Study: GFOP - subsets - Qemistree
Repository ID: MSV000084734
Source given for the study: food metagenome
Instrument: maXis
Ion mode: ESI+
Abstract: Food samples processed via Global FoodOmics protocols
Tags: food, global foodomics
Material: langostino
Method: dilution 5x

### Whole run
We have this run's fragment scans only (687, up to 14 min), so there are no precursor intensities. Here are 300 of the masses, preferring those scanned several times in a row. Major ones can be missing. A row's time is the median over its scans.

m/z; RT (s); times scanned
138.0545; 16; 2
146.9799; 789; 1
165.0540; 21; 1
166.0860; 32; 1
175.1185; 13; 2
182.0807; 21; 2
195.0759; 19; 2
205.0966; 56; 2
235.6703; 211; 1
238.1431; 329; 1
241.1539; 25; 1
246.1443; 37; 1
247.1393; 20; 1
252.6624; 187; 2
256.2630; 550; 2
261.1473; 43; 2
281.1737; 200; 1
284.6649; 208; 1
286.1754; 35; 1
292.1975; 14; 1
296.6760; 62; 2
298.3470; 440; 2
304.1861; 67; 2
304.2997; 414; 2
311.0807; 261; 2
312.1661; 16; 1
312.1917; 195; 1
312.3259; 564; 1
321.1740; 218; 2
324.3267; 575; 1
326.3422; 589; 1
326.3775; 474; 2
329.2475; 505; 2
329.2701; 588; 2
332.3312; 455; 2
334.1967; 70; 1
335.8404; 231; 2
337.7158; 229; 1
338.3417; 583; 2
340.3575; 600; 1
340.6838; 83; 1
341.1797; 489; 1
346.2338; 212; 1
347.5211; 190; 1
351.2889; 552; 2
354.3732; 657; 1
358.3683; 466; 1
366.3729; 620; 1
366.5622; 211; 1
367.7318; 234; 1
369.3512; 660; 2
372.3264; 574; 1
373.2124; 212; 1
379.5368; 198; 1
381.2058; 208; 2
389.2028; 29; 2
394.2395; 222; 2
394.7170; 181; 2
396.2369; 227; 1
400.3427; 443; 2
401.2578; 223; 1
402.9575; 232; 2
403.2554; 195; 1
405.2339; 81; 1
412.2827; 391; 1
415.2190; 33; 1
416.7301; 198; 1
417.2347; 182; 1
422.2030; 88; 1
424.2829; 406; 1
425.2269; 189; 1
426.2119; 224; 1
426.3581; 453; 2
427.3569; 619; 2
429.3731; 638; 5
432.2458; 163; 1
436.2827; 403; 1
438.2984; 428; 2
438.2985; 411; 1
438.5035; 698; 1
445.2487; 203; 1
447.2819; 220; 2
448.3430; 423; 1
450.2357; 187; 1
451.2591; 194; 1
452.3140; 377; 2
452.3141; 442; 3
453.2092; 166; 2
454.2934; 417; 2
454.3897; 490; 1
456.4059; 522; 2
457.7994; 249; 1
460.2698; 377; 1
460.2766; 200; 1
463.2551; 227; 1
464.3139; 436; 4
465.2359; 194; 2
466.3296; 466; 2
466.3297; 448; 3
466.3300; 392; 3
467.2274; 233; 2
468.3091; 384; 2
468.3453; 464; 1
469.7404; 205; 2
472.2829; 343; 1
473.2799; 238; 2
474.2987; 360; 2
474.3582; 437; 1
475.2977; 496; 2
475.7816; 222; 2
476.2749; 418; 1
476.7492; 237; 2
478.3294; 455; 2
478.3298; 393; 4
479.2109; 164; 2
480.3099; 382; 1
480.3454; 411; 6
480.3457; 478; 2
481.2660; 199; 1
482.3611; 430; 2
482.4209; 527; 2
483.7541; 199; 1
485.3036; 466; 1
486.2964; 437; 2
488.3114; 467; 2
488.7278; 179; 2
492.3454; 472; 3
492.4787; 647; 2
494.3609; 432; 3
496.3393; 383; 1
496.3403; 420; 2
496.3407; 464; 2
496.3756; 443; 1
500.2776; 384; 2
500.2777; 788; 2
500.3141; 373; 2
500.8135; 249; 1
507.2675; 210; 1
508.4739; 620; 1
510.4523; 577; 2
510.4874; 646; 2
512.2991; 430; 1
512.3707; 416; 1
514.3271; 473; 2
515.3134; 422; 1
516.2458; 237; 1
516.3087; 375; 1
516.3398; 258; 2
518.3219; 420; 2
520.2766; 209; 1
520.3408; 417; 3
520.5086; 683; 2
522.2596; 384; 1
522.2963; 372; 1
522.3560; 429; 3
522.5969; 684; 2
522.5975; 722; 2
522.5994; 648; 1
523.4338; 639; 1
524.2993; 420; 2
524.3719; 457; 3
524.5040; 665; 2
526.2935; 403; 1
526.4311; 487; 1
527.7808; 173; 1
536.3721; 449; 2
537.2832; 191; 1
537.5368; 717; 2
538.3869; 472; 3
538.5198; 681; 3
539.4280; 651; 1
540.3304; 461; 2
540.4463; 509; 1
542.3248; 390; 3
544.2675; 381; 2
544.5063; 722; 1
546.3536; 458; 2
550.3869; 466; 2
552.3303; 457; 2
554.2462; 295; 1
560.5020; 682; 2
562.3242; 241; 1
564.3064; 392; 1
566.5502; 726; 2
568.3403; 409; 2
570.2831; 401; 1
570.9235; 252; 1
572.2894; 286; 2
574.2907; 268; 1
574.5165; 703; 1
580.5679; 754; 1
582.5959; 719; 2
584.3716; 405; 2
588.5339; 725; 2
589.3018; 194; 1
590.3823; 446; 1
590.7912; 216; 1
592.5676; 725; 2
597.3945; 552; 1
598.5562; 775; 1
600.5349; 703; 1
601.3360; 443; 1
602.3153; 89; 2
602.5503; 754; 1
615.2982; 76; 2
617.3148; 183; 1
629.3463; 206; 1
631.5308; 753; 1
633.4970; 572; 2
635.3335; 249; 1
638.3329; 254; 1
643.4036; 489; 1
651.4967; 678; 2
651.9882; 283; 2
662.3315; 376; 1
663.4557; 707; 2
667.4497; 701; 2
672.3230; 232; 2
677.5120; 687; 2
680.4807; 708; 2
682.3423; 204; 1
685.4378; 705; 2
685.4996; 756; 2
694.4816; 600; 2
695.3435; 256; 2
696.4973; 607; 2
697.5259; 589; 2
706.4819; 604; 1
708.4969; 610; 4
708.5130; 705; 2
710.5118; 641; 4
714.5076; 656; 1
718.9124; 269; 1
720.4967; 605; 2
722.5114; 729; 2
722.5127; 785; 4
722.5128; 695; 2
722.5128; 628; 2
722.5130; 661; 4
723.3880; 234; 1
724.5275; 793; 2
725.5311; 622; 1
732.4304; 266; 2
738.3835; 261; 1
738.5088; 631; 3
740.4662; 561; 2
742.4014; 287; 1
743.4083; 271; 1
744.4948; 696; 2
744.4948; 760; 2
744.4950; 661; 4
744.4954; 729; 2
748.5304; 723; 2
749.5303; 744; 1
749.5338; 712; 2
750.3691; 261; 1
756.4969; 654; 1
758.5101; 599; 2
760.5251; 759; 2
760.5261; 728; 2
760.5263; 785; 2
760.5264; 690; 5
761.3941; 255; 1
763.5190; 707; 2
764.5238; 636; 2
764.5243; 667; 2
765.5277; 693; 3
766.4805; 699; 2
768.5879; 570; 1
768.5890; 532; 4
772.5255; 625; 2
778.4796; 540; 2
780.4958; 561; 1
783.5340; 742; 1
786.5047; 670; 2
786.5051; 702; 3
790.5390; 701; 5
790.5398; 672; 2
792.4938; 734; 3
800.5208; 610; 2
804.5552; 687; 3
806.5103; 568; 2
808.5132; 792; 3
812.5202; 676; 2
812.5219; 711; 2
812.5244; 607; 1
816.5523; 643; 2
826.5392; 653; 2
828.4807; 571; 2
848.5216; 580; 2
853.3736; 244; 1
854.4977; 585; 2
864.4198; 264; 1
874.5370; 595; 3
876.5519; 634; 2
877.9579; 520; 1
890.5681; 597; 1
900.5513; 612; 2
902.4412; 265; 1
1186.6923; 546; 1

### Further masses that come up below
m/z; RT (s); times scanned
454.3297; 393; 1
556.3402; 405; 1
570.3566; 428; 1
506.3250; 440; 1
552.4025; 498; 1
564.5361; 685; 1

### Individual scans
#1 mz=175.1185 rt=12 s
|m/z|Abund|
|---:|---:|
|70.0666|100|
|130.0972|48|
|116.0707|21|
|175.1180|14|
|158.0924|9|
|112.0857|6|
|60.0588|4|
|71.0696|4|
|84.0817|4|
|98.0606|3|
Level 2: Arginine | C6H14N4O2 | [M+H]+ | NC(N)=NCCCC(N)C(=O)O. Class: Carboxylic acids and derivatives.
Annotated peaks: m/z 116.0707 C5H10NO2+ (loss of CH5N3); m/z 130.0972 C5H12N3O+ (loss of CH3NO); m/z 158.0924 C6H12N3O2+ (loss of NH3); m/z 175.1180 C6H15N4O2+ precursor

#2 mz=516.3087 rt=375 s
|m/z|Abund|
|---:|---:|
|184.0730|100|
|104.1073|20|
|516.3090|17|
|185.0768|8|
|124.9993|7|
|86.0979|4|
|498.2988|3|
Lipid: LPC 18:4 (C26H46NO7P, [M+H]+).
Annotated peaks: m/z 104.1073 C5H14NO+; m/z 124.9993 C2H6O4P+; m/z 516.3090 C26H47NO7P+ precursor

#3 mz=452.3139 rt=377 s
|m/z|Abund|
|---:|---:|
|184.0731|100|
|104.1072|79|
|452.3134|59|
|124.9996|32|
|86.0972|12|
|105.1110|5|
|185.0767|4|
A weak lead: LPC O-14:1, C22H46NO6P, [M+H]+. (p = 0.57).
Annotated peaks: m/z 86.0972 C5H12N+; m/z 104.1072 C5H14NO+; m/z 124.9996 C2H6O4P+; m/z 452.3134 C22H47NO6P+ precursor

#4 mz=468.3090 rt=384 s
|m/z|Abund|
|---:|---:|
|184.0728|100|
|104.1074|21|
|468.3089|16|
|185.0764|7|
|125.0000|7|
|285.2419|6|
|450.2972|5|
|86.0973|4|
Lipid: LPC 14:0 (C22H46NO7P, [M+H]+).
Annotated peaks: m/z 86.0973 C5H12N+; m/z 104.1074 C5H14NO+; m/z 125.0000 C2H6O4P+; m/z 285.2419 C17H33O3+; m/z 450.2972 C22H45NO6P+ (loss of H2O); m/z 468.3089 C22H47NO7P+ precursor

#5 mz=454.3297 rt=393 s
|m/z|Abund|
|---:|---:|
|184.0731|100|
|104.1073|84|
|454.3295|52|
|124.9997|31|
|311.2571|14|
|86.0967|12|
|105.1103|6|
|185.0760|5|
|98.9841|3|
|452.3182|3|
Probably LPC O-14:0, C22H48NO6P, as [M+H]+. (p = 0.80).
Annotated peaks: m/z 86.0967 C5H12N+; m/z 104.1073 C5H14NO+; m/z 124.9997 C2H6O4P+; m/z 311.2571 C19H35O3+; m/z 454.3295 C22H49NO6P+ precursor

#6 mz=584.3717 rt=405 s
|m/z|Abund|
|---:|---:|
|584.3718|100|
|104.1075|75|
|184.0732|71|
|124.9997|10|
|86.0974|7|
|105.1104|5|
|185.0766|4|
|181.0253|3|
[M+H]+ of LPC 23:5, C31H54NO7P (rule-based lipid annotation).
Annotated peaks: m/z 104.1075 C5H14NO+; m/z 124.9997 C2H6O4P+; m/z 584.3718 C31H55NO7P+ precursor

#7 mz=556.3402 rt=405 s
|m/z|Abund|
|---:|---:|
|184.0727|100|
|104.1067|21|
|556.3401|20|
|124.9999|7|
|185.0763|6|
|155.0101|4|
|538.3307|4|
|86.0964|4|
LPC 21:5, C29H50NO7P, [M+H]+; lysophosphatidylcholine by its class-specific fragments. The chain is known only by its carbons and double bonds.
Annotated peaks: m/z 104.1067 C5H14NO+; m/z 124.9999 C2H6O4P+; m/z 155.0101 C3H8O5P+; m/z 556.3401 C29H51NO7P+ precursor

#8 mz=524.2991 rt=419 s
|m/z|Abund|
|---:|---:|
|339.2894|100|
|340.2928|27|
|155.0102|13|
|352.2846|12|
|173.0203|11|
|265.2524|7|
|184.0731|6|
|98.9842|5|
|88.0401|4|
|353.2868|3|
[M+H]+ of C24H46NO9P. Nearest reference: LPS 18:1; the fit is partial. (lysophosphatidylserine).
Annotated peaks: m/z 88.0401 C3H6NO2+; m/z 98.9842 H4O4P+; m/z 155.0102 C3H8O5P+; m/z 173.0203 C3H10O6P+; m/z 265.2524 C18H33O+; m/z 339.2894 C21H39O3+; m/z 352.2846 C21H38NO3+

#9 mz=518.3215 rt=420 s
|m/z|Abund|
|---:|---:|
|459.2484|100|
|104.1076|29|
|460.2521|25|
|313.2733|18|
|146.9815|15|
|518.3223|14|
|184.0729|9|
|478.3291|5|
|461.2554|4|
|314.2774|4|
Tentative: LPC 16:0 (C24H50NO7P, [M+Na]+). Compound class: lysophosphatidylcholine.
Annotated peaks: m/z 104.1076 C5H14NO+; m/z 146.9815 C2H5NaO4P+; m/z 313.2733 C19H37O3+; m/z 459.2484 C21H41NaO7P+ (loss of C3H9N); m/z 518.3223 C24H50NNaO7P+ precursor

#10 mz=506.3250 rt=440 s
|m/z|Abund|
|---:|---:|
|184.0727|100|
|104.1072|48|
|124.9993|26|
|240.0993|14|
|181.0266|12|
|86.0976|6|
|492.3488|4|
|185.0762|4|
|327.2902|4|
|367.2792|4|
LPC 17:2, C25H48NO7P, [M+H]+; lysophosphatidylcholine by its class-specific fragments.
Annotated peaks: m/z 104.1072 C5H14NO+; m/z 124.9993 C2H6O4P+; m/z 181.0266 C5H10O5P+; m/z 240.0993 C8H19NO5P+

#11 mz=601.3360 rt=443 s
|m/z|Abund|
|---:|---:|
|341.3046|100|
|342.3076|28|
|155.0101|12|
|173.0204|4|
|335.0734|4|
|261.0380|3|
Probably LPI 18:0, C27H53O12P, as [M+H]+. (p = 0.78).
Annotated peaks: m/z 155.0101 C3H8O5P+; m/z 341.3046 C21H41O3+

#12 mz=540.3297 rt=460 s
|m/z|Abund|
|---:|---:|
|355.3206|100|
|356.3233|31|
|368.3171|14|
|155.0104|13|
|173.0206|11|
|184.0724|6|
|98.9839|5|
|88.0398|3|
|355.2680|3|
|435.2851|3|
Probably LPS 19:0, C25H50NO9P, as [M+H]+. (p = 0.89).
Annotated peaks: m/z 98.9839 H4O4P+; m/z 155.0104 C3H8O5P+; m/z 173.0206 C3H10O6P+; m/z 355.3206 C22H43O3+; m/z 368.3171 C22H42NO3+

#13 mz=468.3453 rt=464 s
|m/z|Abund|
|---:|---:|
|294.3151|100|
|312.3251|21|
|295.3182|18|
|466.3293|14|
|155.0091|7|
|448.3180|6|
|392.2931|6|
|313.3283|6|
Probably LPE O-18:0, C23H50NO6P, as [M+H]+. (p = 0.89).
Annotated peaks: m/z 294.3151 C20H40N+; m/z 312.3251 C20H42NO+; m/z 392.2931 C20H43NO4P+ (loss of C3H8O2)

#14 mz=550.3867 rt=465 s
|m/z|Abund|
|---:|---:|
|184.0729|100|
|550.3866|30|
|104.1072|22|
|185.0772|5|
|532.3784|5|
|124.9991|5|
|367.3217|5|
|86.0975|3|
[M+H]+ of LPC 20:1, C28H56NO7P (rule-based lipid annotation). The chain is known only by its carbons and double bonds.
Annotated peaks: m/z 104.1072 C5H14NO+; m/z 124.9991 C2H6O4P+; m/z 367.3217 C23H43O3+; m/z 532.3784 C28H55NO6P+ (loss of H2O); m/z 550.3866 C28H57NO7P+ precursor

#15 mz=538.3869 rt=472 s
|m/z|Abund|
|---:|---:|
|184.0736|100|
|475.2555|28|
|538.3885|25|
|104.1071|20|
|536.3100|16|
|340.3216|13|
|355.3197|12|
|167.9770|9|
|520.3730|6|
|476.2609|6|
Level 3: LPC 19:0 | C27H56NO7P | [M+H]+.
Annotated peaks: m/z 104.1071 C5H14NO+; m/z 340.3216 C21H42NO2+; m/z 355.3197 C22H43O3+; m/z 538.3885 C27H57NO7P+ precursor

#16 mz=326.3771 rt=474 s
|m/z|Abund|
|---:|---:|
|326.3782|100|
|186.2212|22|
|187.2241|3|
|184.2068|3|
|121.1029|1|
Didecyl-dimethylammonium, CCCCCCCCCC[N+](C)(C)CCCCCCCCCC or a close isomer (C22H48N, [M]+). (p = 0.96). Likely class: Organonitrogen compounds.
Annotated peaks: m/z 184.2068 C12H26N+; m/z 186.2212 C12H28N+; m/z 326.3782 C22H48N+ precursor

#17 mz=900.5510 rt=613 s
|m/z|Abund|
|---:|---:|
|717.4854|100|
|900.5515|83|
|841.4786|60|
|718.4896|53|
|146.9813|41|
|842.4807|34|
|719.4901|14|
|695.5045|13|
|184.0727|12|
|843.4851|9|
Probably PC 44:12, C52H80NO8P, as [M+Na]+. (p = 0.85).
Annotated peaks: m/z 146.9813 C2H5NaO4P+; m/z 695.5045 C47H67O4+; m/z 841.4786 C49H71NaO8P+ (loss of C3H9N); m/z 900.5515 C52H80NNaO8P+ precursor

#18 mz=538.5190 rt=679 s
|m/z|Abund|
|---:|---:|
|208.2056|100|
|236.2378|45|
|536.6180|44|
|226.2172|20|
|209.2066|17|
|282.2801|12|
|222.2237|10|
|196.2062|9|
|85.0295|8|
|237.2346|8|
Probably Cer 34:1;O2, C34H67NO3, as [M+H]+. A better scan would help confirm this. (p = 0.73).
Annotated peaks: m/z 196.2062 C13H26N+; m/z 208.2056 C14H26N+; m/z 226.2172 C14H28NO+; m/z 236.2378 C16H30N+; m/z 282.2801 C18H36NO+

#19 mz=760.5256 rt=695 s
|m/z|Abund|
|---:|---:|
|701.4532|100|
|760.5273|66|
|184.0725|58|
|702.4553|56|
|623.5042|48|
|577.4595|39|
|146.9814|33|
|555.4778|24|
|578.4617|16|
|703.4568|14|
[M+Na]+ of PC O-34:5, C42H76NO7P. (p = 0.96).
Annotated peaks: m/z 146.9814 C2H5NaO4P+; m/z 555.4778 C37H63O3+; m/z 623.5042 C41H67O4+; m/z 701.4532 C39H67NaO7P+ (loss of C3H9N); m/z 760.5273 C42H76NNaO7P+ precursor

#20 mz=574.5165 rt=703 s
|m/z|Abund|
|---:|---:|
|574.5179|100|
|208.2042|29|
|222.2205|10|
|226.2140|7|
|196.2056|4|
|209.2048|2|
A weak lead: Cer 35:1;O2, C35H69NO3, [M+Na]+. (p = 0.53).
Annotated peaks: m/z 196.2056 C13H26N+; m/z 208.2042 C12H27NNa+; m/z 222.2205 C15H28N+; m/z 574.5179 C35H69NNaO3+ precursor

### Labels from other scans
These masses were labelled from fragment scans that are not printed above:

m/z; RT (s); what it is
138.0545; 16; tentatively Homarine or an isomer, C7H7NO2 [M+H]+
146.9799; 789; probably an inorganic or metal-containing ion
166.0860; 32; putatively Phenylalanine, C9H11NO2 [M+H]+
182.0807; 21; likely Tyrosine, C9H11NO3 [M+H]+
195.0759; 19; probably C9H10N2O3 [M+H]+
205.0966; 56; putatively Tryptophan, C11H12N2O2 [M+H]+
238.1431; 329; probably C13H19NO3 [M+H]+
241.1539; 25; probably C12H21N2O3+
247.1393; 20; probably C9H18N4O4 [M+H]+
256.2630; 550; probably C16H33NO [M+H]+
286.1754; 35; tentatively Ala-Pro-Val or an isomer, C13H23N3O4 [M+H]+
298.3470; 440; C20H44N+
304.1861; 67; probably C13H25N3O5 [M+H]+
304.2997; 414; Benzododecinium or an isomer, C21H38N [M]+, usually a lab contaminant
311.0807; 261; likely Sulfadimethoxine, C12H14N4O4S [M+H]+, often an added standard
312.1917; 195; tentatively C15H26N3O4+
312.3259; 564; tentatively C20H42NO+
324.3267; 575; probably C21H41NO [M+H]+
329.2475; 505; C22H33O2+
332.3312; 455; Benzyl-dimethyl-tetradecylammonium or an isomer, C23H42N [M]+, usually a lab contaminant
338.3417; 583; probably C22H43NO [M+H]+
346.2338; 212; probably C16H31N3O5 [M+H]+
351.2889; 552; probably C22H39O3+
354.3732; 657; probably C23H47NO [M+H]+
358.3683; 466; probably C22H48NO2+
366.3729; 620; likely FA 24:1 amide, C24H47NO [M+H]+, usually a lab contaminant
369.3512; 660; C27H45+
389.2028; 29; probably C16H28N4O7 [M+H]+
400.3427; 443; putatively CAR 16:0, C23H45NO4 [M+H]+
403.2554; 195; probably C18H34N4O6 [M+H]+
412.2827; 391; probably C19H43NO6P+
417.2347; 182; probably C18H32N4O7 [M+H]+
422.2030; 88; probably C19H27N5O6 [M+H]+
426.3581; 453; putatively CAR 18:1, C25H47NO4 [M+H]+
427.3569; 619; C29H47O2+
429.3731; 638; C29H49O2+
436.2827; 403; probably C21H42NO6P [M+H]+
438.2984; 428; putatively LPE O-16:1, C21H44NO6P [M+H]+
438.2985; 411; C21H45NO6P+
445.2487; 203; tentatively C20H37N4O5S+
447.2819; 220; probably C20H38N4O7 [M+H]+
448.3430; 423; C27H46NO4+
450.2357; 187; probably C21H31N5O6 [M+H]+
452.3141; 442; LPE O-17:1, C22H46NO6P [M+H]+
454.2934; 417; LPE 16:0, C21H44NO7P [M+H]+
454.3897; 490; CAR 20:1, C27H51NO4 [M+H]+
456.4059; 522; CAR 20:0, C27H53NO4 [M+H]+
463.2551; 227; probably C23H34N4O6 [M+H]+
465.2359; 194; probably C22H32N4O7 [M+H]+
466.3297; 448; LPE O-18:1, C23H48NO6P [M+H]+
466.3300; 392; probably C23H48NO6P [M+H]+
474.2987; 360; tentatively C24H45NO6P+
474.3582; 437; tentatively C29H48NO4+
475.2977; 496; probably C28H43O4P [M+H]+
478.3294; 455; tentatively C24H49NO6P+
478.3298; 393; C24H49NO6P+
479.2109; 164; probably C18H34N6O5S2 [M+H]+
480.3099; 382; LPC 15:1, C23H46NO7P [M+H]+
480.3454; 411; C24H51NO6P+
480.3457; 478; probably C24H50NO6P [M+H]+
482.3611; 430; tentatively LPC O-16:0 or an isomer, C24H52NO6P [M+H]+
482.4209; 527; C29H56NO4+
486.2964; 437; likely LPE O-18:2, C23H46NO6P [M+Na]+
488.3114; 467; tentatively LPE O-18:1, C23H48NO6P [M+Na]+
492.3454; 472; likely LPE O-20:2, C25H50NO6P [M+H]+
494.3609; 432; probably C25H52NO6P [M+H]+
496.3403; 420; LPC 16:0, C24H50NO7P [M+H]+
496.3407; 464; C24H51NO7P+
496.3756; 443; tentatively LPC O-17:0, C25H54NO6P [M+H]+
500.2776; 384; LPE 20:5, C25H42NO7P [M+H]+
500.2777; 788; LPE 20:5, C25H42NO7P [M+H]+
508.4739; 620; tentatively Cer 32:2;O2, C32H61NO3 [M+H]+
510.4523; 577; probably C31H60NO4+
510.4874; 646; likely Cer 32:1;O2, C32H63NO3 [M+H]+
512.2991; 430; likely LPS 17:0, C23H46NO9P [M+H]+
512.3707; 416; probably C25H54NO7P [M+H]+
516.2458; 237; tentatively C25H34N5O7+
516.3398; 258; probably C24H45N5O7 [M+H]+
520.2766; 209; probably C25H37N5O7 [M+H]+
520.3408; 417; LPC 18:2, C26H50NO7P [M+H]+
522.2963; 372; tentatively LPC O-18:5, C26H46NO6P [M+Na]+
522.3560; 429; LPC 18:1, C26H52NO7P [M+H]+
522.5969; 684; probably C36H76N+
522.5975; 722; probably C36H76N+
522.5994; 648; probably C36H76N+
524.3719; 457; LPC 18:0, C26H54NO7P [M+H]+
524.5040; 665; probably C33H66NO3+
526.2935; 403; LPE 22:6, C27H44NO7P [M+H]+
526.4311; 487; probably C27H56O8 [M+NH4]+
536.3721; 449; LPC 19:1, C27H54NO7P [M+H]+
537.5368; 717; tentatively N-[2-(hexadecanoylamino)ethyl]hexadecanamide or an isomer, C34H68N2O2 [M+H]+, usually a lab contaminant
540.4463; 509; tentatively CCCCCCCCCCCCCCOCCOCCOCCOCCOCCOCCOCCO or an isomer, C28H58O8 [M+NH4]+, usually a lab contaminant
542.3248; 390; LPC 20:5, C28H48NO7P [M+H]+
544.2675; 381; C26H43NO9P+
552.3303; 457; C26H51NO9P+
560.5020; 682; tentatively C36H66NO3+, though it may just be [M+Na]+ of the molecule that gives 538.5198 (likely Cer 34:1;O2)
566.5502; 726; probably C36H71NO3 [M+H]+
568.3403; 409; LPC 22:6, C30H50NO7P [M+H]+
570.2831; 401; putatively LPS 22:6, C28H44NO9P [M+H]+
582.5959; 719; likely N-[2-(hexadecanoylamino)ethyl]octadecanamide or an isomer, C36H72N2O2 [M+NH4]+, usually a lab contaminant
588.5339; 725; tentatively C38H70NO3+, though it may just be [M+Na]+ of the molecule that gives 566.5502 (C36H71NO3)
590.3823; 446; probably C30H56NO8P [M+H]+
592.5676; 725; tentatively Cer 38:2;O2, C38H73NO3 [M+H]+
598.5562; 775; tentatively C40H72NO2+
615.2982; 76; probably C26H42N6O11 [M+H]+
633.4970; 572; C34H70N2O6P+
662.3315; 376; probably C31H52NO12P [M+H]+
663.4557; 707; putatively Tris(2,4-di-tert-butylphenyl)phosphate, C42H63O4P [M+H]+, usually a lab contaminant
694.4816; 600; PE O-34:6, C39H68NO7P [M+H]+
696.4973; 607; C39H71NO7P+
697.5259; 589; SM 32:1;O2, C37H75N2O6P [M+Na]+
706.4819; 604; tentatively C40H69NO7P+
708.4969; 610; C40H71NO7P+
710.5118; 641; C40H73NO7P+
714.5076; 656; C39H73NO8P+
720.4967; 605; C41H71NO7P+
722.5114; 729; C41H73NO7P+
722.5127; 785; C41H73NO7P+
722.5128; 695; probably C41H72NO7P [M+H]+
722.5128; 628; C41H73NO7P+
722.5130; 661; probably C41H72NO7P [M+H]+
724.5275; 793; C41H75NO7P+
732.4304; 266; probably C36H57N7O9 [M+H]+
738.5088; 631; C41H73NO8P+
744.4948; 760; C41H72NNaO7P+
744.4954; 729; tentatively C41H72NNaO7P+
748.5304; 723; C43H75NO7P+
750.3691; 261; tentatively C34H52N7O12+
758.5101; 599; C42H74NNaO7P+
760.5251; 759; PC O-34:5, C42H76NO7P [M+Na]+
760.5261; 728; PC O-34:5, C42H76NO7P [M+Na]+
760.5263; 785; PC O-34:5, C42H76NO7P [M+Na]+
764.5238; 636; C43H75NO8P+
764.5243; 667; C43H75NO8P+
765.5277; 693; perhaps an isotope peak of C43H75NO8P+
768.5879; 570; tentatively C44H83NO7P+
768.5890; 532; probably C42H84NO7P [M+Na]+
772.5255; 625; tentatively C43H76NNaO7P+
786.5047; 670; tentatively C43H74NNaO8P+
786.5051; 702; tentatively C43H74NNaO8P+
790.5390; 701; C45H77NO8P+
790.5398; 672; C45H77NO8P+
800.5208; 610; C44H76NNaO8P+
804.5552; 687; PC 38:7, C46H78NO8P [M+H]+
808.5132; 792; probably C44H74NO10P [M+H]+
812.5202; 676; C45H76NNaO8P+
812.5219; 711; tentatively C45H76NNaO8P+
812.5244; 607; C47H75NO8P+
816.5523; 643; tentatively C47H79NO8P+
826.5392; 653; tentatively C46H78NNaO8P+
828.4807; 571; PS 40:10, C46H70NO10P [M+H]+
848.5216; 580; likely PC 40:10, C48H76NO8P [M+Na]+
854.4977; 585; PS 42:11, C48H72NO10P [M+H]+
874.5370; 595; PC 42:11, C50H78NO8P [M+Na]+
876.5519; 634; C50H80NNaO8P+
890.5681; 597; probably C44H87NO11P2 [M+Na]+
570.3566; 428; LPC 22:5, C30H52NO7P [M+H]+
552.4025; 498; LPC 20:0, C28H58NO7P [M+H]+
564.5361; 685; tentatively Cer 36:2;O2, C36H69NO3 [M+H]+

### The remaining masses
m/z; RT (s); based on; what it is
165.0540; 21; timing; probably [M+H-NH3]+ of the molecule that gives 182.0807 (likely Tyrosine)
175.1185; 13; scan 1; putatively Arginine, C6H14N4O2 [M+H]+
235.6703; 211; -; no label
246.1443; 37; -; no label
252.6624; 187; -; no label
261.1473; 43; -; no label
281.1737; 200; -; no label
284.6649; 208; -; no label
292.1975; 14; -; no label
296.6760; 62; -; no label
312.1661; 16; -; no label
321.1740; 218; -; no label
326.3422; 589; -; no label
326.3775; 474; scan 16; Didecyl-dimethylammonium or an isomer, C22H48N [M]+, usually a lab contaminant
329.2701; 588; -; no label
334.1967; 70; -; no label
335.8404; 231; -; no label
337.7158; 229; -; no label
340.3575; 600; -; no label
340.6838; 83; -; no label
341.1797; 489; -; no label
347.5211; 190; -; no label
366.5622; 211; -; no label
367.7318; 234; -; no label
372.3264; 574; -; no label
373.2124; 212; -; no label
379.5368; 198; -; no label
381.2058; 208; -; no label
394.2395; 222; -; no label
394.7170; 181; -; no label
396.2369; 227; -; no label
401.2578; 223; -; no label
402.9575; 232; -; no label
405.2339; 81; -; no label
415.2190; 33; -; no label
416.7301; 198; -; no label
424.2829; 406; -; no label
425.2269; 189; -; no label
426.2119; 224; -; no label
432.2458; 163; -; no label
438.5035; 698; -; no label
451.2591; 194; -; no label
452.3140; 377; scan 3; tentatively LPC O-14:1, C22H46NO6P [M+H]+
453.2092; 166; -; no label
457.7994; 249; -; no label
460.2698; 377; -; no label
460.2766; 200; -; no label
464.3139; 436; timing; probably [M+H]+ of the molecule that gives 486.2964 (likely LPE O-18:2)
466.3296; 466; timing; probably [M+H]+ of the molecule that gives 488.3114 (tentatively LPE O-18:1)
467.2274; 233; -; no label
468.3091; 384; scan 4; LPC 14:0, C22H46NO7P [M+H]+
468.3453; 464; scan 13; likely LPE O-18:0, C23H50NO6P [M+H]+
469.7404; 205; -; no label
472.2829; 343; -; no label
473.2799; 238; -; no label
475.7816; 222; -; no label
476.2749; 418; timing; probably [M+Na]+ of the molecule that gives 454.2934 (LPE 16:0)
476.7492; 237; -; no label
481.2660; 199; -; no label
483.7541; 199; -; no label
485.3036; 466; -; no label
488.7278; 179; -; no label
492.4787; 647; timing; probably [M+H-H2O]+ of the molecule that gives 510.4874 (likely Cer 32:1;O2)
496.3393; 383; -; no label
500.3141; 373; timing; probably [M+H]+ of the molecule that gives 522.2963 (tentatively LPC O-18:5)
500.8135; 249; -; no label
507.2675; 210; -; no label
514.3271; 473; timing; probably [M+Na]+ of the molecule that gives 492.3454 (likely LPE O-20:2)
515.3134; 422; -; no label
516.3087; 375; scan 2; LPC 18:4, C26H46NO7P [M+H]+
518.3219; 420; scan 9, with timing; probably [M+Na]+ of the molecule that gives 496.3403 (LPC 16:0)
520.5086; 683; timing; probably [M+H-H2O]+ of the molecule that gives 538.5198 (likely Cer 34:1;O2)
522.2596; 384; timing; probably [M+Na]+ of the molecule that gives 500.2776 (LPE 20:5)
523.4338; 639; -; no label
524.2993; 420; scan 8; tentatively LPS 18:1 or an isomer, C24H46NO9P [M+H]+
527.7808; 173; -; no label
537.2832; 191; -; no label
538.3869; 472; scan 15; LPC 19:0, C27H56NO7P [M+H]+
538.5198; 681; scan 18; likely Cer 34:1;O2, C34H67NO3 [M+H]+
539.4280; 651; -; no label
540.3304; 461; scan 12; likely LPS 19:0, C25H50NO9P [M+H]+
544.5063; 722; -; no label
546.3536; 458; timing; probably [M+Na]+ of the molecule that gives 524.3719 (LPC 18:0)
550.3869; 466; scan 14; LPC 20:1, C28H56NO7P [M+H]+
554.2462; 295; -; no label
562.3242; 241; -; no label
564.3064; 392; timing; probably [M+Na]+ of the molecule that gives 542.3248 (LPC 20:5)
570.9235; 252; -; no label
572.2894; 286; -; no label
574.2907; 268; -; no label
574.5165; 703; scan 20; tentatively Cer 35:1;O2, C35H69NO3 [M+Na]+
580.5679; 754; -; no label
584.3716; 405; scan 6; LPC 23:5, C31H54NO7P [M+H]+
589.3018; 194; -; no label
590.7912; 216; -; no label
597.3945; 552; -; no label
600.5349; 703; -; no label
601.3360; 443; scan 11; likely LPI 18:0, C27H53O12P [M+H]+
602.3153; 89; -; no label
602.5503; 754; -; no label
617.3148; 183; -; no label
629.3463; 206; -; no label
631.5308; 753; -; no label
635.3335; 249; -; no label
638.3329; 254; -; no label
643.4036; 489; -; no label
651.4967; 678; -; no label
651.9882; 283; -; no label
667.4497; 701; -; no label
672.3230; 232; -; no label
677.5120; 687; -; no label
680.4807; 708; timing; probably [M+NH4]+ of the molecule that gives 663.4557 (putatively Tris(2,4-di-tert-butylphenyl)phosphate), usually a lab contaminant
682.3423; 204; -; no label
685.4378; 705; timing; probably [M+Na]+ of the molecule that gives 663.4557 (putatively Tris(2,4-di-tert-butylphenyl)phosphate), usually a lab contaminant
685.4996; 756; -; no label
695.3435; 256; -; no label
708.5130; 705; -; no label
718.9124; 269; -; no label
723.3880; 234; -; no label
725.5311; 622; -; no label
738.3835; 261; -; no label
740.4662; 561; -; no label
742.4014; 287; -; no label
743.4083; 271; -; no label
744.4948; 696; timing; probably [M+Na]+ of the molecule that gives 722.5128 (C41H72NO7P)
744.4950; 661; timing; probably [M+Na]+ of the molecule that gives 722.5130 (C41H72NO7P)
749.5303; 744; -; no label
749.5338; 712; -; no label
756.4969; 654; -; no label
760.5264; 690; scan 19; PC O-34:5, C42H76NO7P [M+Na]+
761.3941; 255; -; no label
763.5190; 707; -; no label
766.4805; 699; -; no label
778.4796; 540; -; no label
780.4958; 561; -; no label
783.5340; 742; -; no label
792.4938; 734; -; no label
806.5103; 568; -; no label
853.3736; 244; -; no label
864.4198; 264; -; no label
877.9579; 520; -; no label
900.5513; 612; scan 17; likely PC 44:12, C52H80NO8P [M+Na]+
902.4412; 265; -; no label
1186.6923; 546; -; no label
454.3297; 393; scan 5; likely LPC O-14:0, C22H48NO6P [M+H]+
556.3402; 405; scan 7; LPC 21:5, C29H50NO7P [M+H]+
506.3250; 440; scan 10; LPC 17:2, C25H48NO7P [M+H]+

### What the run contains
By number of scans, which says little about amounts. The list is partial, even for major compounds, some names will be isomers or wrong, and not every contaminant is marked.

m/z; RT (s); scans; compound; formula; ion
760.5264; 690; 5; PC O-34:5; C42H76NO7P; [M+Na]+
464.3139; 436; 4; likely LPE O-18:2; C23H46NO6P; probably [M+H]+
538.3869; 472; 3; LPC 19:0; C27H56NO7P; [M+H]+
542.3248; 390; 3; LPC 20:5; C28H48NO7P; [M+H]+
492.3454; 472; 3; likely LPE O-20:2; C25H50NO6P; [M+H]+
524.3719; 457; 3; LPC 18:0; C26H54NO7P; [M+H]+
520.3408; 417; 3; LPC 18:2; C26H50NO7P; [M+H]+
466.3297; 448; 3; LPE O-18:1; C23H48NO6P; [M+H]+
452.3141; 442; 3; LPE O-17:1; C22H46NO6P; [M+H]+
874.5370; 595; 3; PC 42:11; C50H78NO8P; [M+Na]+
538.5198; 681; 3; likely Cer 34:1;O2; C34H67NO3; [M+H]+
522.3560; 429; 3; LPC 18:1; C26H52NO7P; [M+H]+
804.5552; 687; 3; PC 38:7; C46H78NO8P; [M+H]+
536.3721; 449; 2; LPC 19:1; C27H54NO7P; [M+H]+
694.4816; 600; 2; PE O-34:6; C39H68NO7P; [M+H]+
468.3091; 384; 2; LPC 14:0; C22H46NO7P; [M+H]+
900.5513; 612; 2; likely PC 44:12; C52H80NO8P; [M+Na]+
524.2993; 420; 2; tentatively LPS 18:1 or an isomer; C24H46NO9P; [M+H]+
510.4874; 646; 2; likely Cer 32:1;O2; C32H63NO3; [M+H]+
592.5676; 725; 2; tentatively Cer 38:2;O2; C38H73NO3; [M+H]+
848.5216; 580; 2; likely PC 40:10; C48H76NO8P; [M+Na]+
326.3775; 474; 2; Didecyl-dimethylammonium or an isomer, usually a lab contaminant; C22H48N; [M]+
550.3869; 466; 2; LPC 20:1; C28H56NO7P; [M+H]+
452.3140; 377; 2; tentatively LPC O-14:1; C22H46NO6P; [M+H]+
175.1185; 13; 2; putatively Arginine; C6H14N4O2; [M+H]+
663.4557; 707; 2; putatively Tris(2,4-di-tert-butylphenyl)phosphate, usually a lab contaminant; C42H63O4P; [M+H]+
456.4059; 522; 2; CAR 20:0; C27H53NO4; [M+H]+
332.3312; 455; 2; Benzyl-dimethyl-tetradecylammonium or an isomer, usually a lab contaminant; C23H42N; [M]+
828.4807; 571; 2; PS 40:10; C46H70NO10P; [M+H]+
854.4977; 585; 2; PS 42:11; C48H72NO10P; [M+H]+
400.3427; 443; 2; putatively CAR 16:0; C23H45NO4; [M+H]+
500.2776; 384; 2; LPE 20:5; C25H42NO7P; [M+H]+
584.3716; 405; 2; LPC 23:5; C31H54NO7P; [M+H]+
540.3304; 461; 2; likely LPS 19:0; C25H50NO9P; [M+H]+
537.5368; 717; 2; tentatively N-[2-(hexadecanoylamino)ethyl]hexadecanamide or an isomer, usually a lab contaminant; C34H68N2O2; [M+H]+
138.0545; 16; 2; tentatively Homarine or an isomer; C7H7NO2; [M+H]+
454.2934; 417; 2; LPE 16:0; C21H44NO7P; [M+H]+
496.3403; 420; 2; LPC 16:0; C24H50NO7P; [M+H]+
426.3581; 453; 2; putatively CAR 18:1; C25H47NO4; [M+H]+
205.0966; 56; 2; putatively Tryptophan; C11H12N2O2; [M+H]+
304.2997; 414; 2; Benzododecinium or an isomer, usually a lab contaminant; C21H38N; [M]+
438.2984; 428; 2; putatively LPE O-16:1; C21H44NO6P; [M+H]+
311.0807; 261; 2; likely Sulfadimethoxine, often an added standard; C12H14N4O4S; [M+H]+
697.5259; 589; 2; SM 32:1;O2; C37H75N2O6P; [M+Na]+
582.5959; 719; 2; likely N-[2-(hexadecanoylamino)ethyl]octadecanamide or an isomer, usually a lab contaminant; C36H72N2O2; [M+NH4]+
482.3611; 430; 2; tentatively LPC O-16:0 or an isomer; C24H52NO6P; [M+H]+
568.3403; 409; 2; LPC 22:6; C30H50NO7P; [M+H]+
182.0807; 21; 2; likely Tyrosine; C9H11NO3; [M+H]+
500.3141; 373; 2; tentatively LPC O-18:5; C26H46NO6P; probably [M+H]+
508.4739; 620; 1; tentatively Cer 32:2;O2; C32H61NO3; [M+H]+
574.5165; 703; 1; tentatively Cer 35:1;O2; C35H69NO3; [M+Na]+
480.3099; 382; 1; LPC 15:1; C23H46NO7P; [M+H]+
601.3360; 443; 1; likely LPI 18:0; C27H53O12P; [M+H]+
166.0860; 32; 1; putatively Phenylalanine; C9H11NO2; [M+H]+
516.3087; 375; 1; LPC 18:4; C26H46NO7P; [M+H]+
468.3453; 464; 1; likely LPE O-18:0; C23H50NO6P; [M+H]+
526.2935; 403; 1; LPE 22:6; C27H44NO7P; [M+H]+
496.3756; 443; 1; tentatively LPC O-17:0; C25H54NO6P; [M+H]+
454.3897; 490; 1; CAR 20:1; C27H51NO4; [M+H]+
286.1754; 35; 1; tentatively Ala-Pro-Val or an isomer; C13H23N3O4; [M+H]+
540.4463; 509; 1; tentatively CCCCCCCCCCCCCCOCCOCCOCCOCCOCCOCCOCCO or an isomer, usually a lab contaminant; C28H58O8; [M+NH4]+
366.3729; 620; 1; likely FA 24:1 amide, usually a lab contaminant; C24H47NO; [M+H]+
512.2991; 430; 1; likely LPS 17:0; C23H46NO9P; [M+H]+
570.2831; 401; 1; putatively LPS 22:6; C28H44NO9P; [M+H]+
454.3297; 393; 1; likely LPC O-14:0; C22H48NO6P; [M+H]+
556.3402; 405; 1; LPC 21:5; C29H50NO7P; [M+H]+
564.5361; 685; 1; tentatively Cer 36:2;O2; C36H69NO3; [M+H]+
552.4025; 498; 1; LPC 20:0; C28H58NO7P; [M+H]+
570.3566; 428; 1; LPC 22:5; C30H52NO7P; [M+H]+
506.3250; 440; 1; LPC 17:2; C25H48NO7P; [M+H]+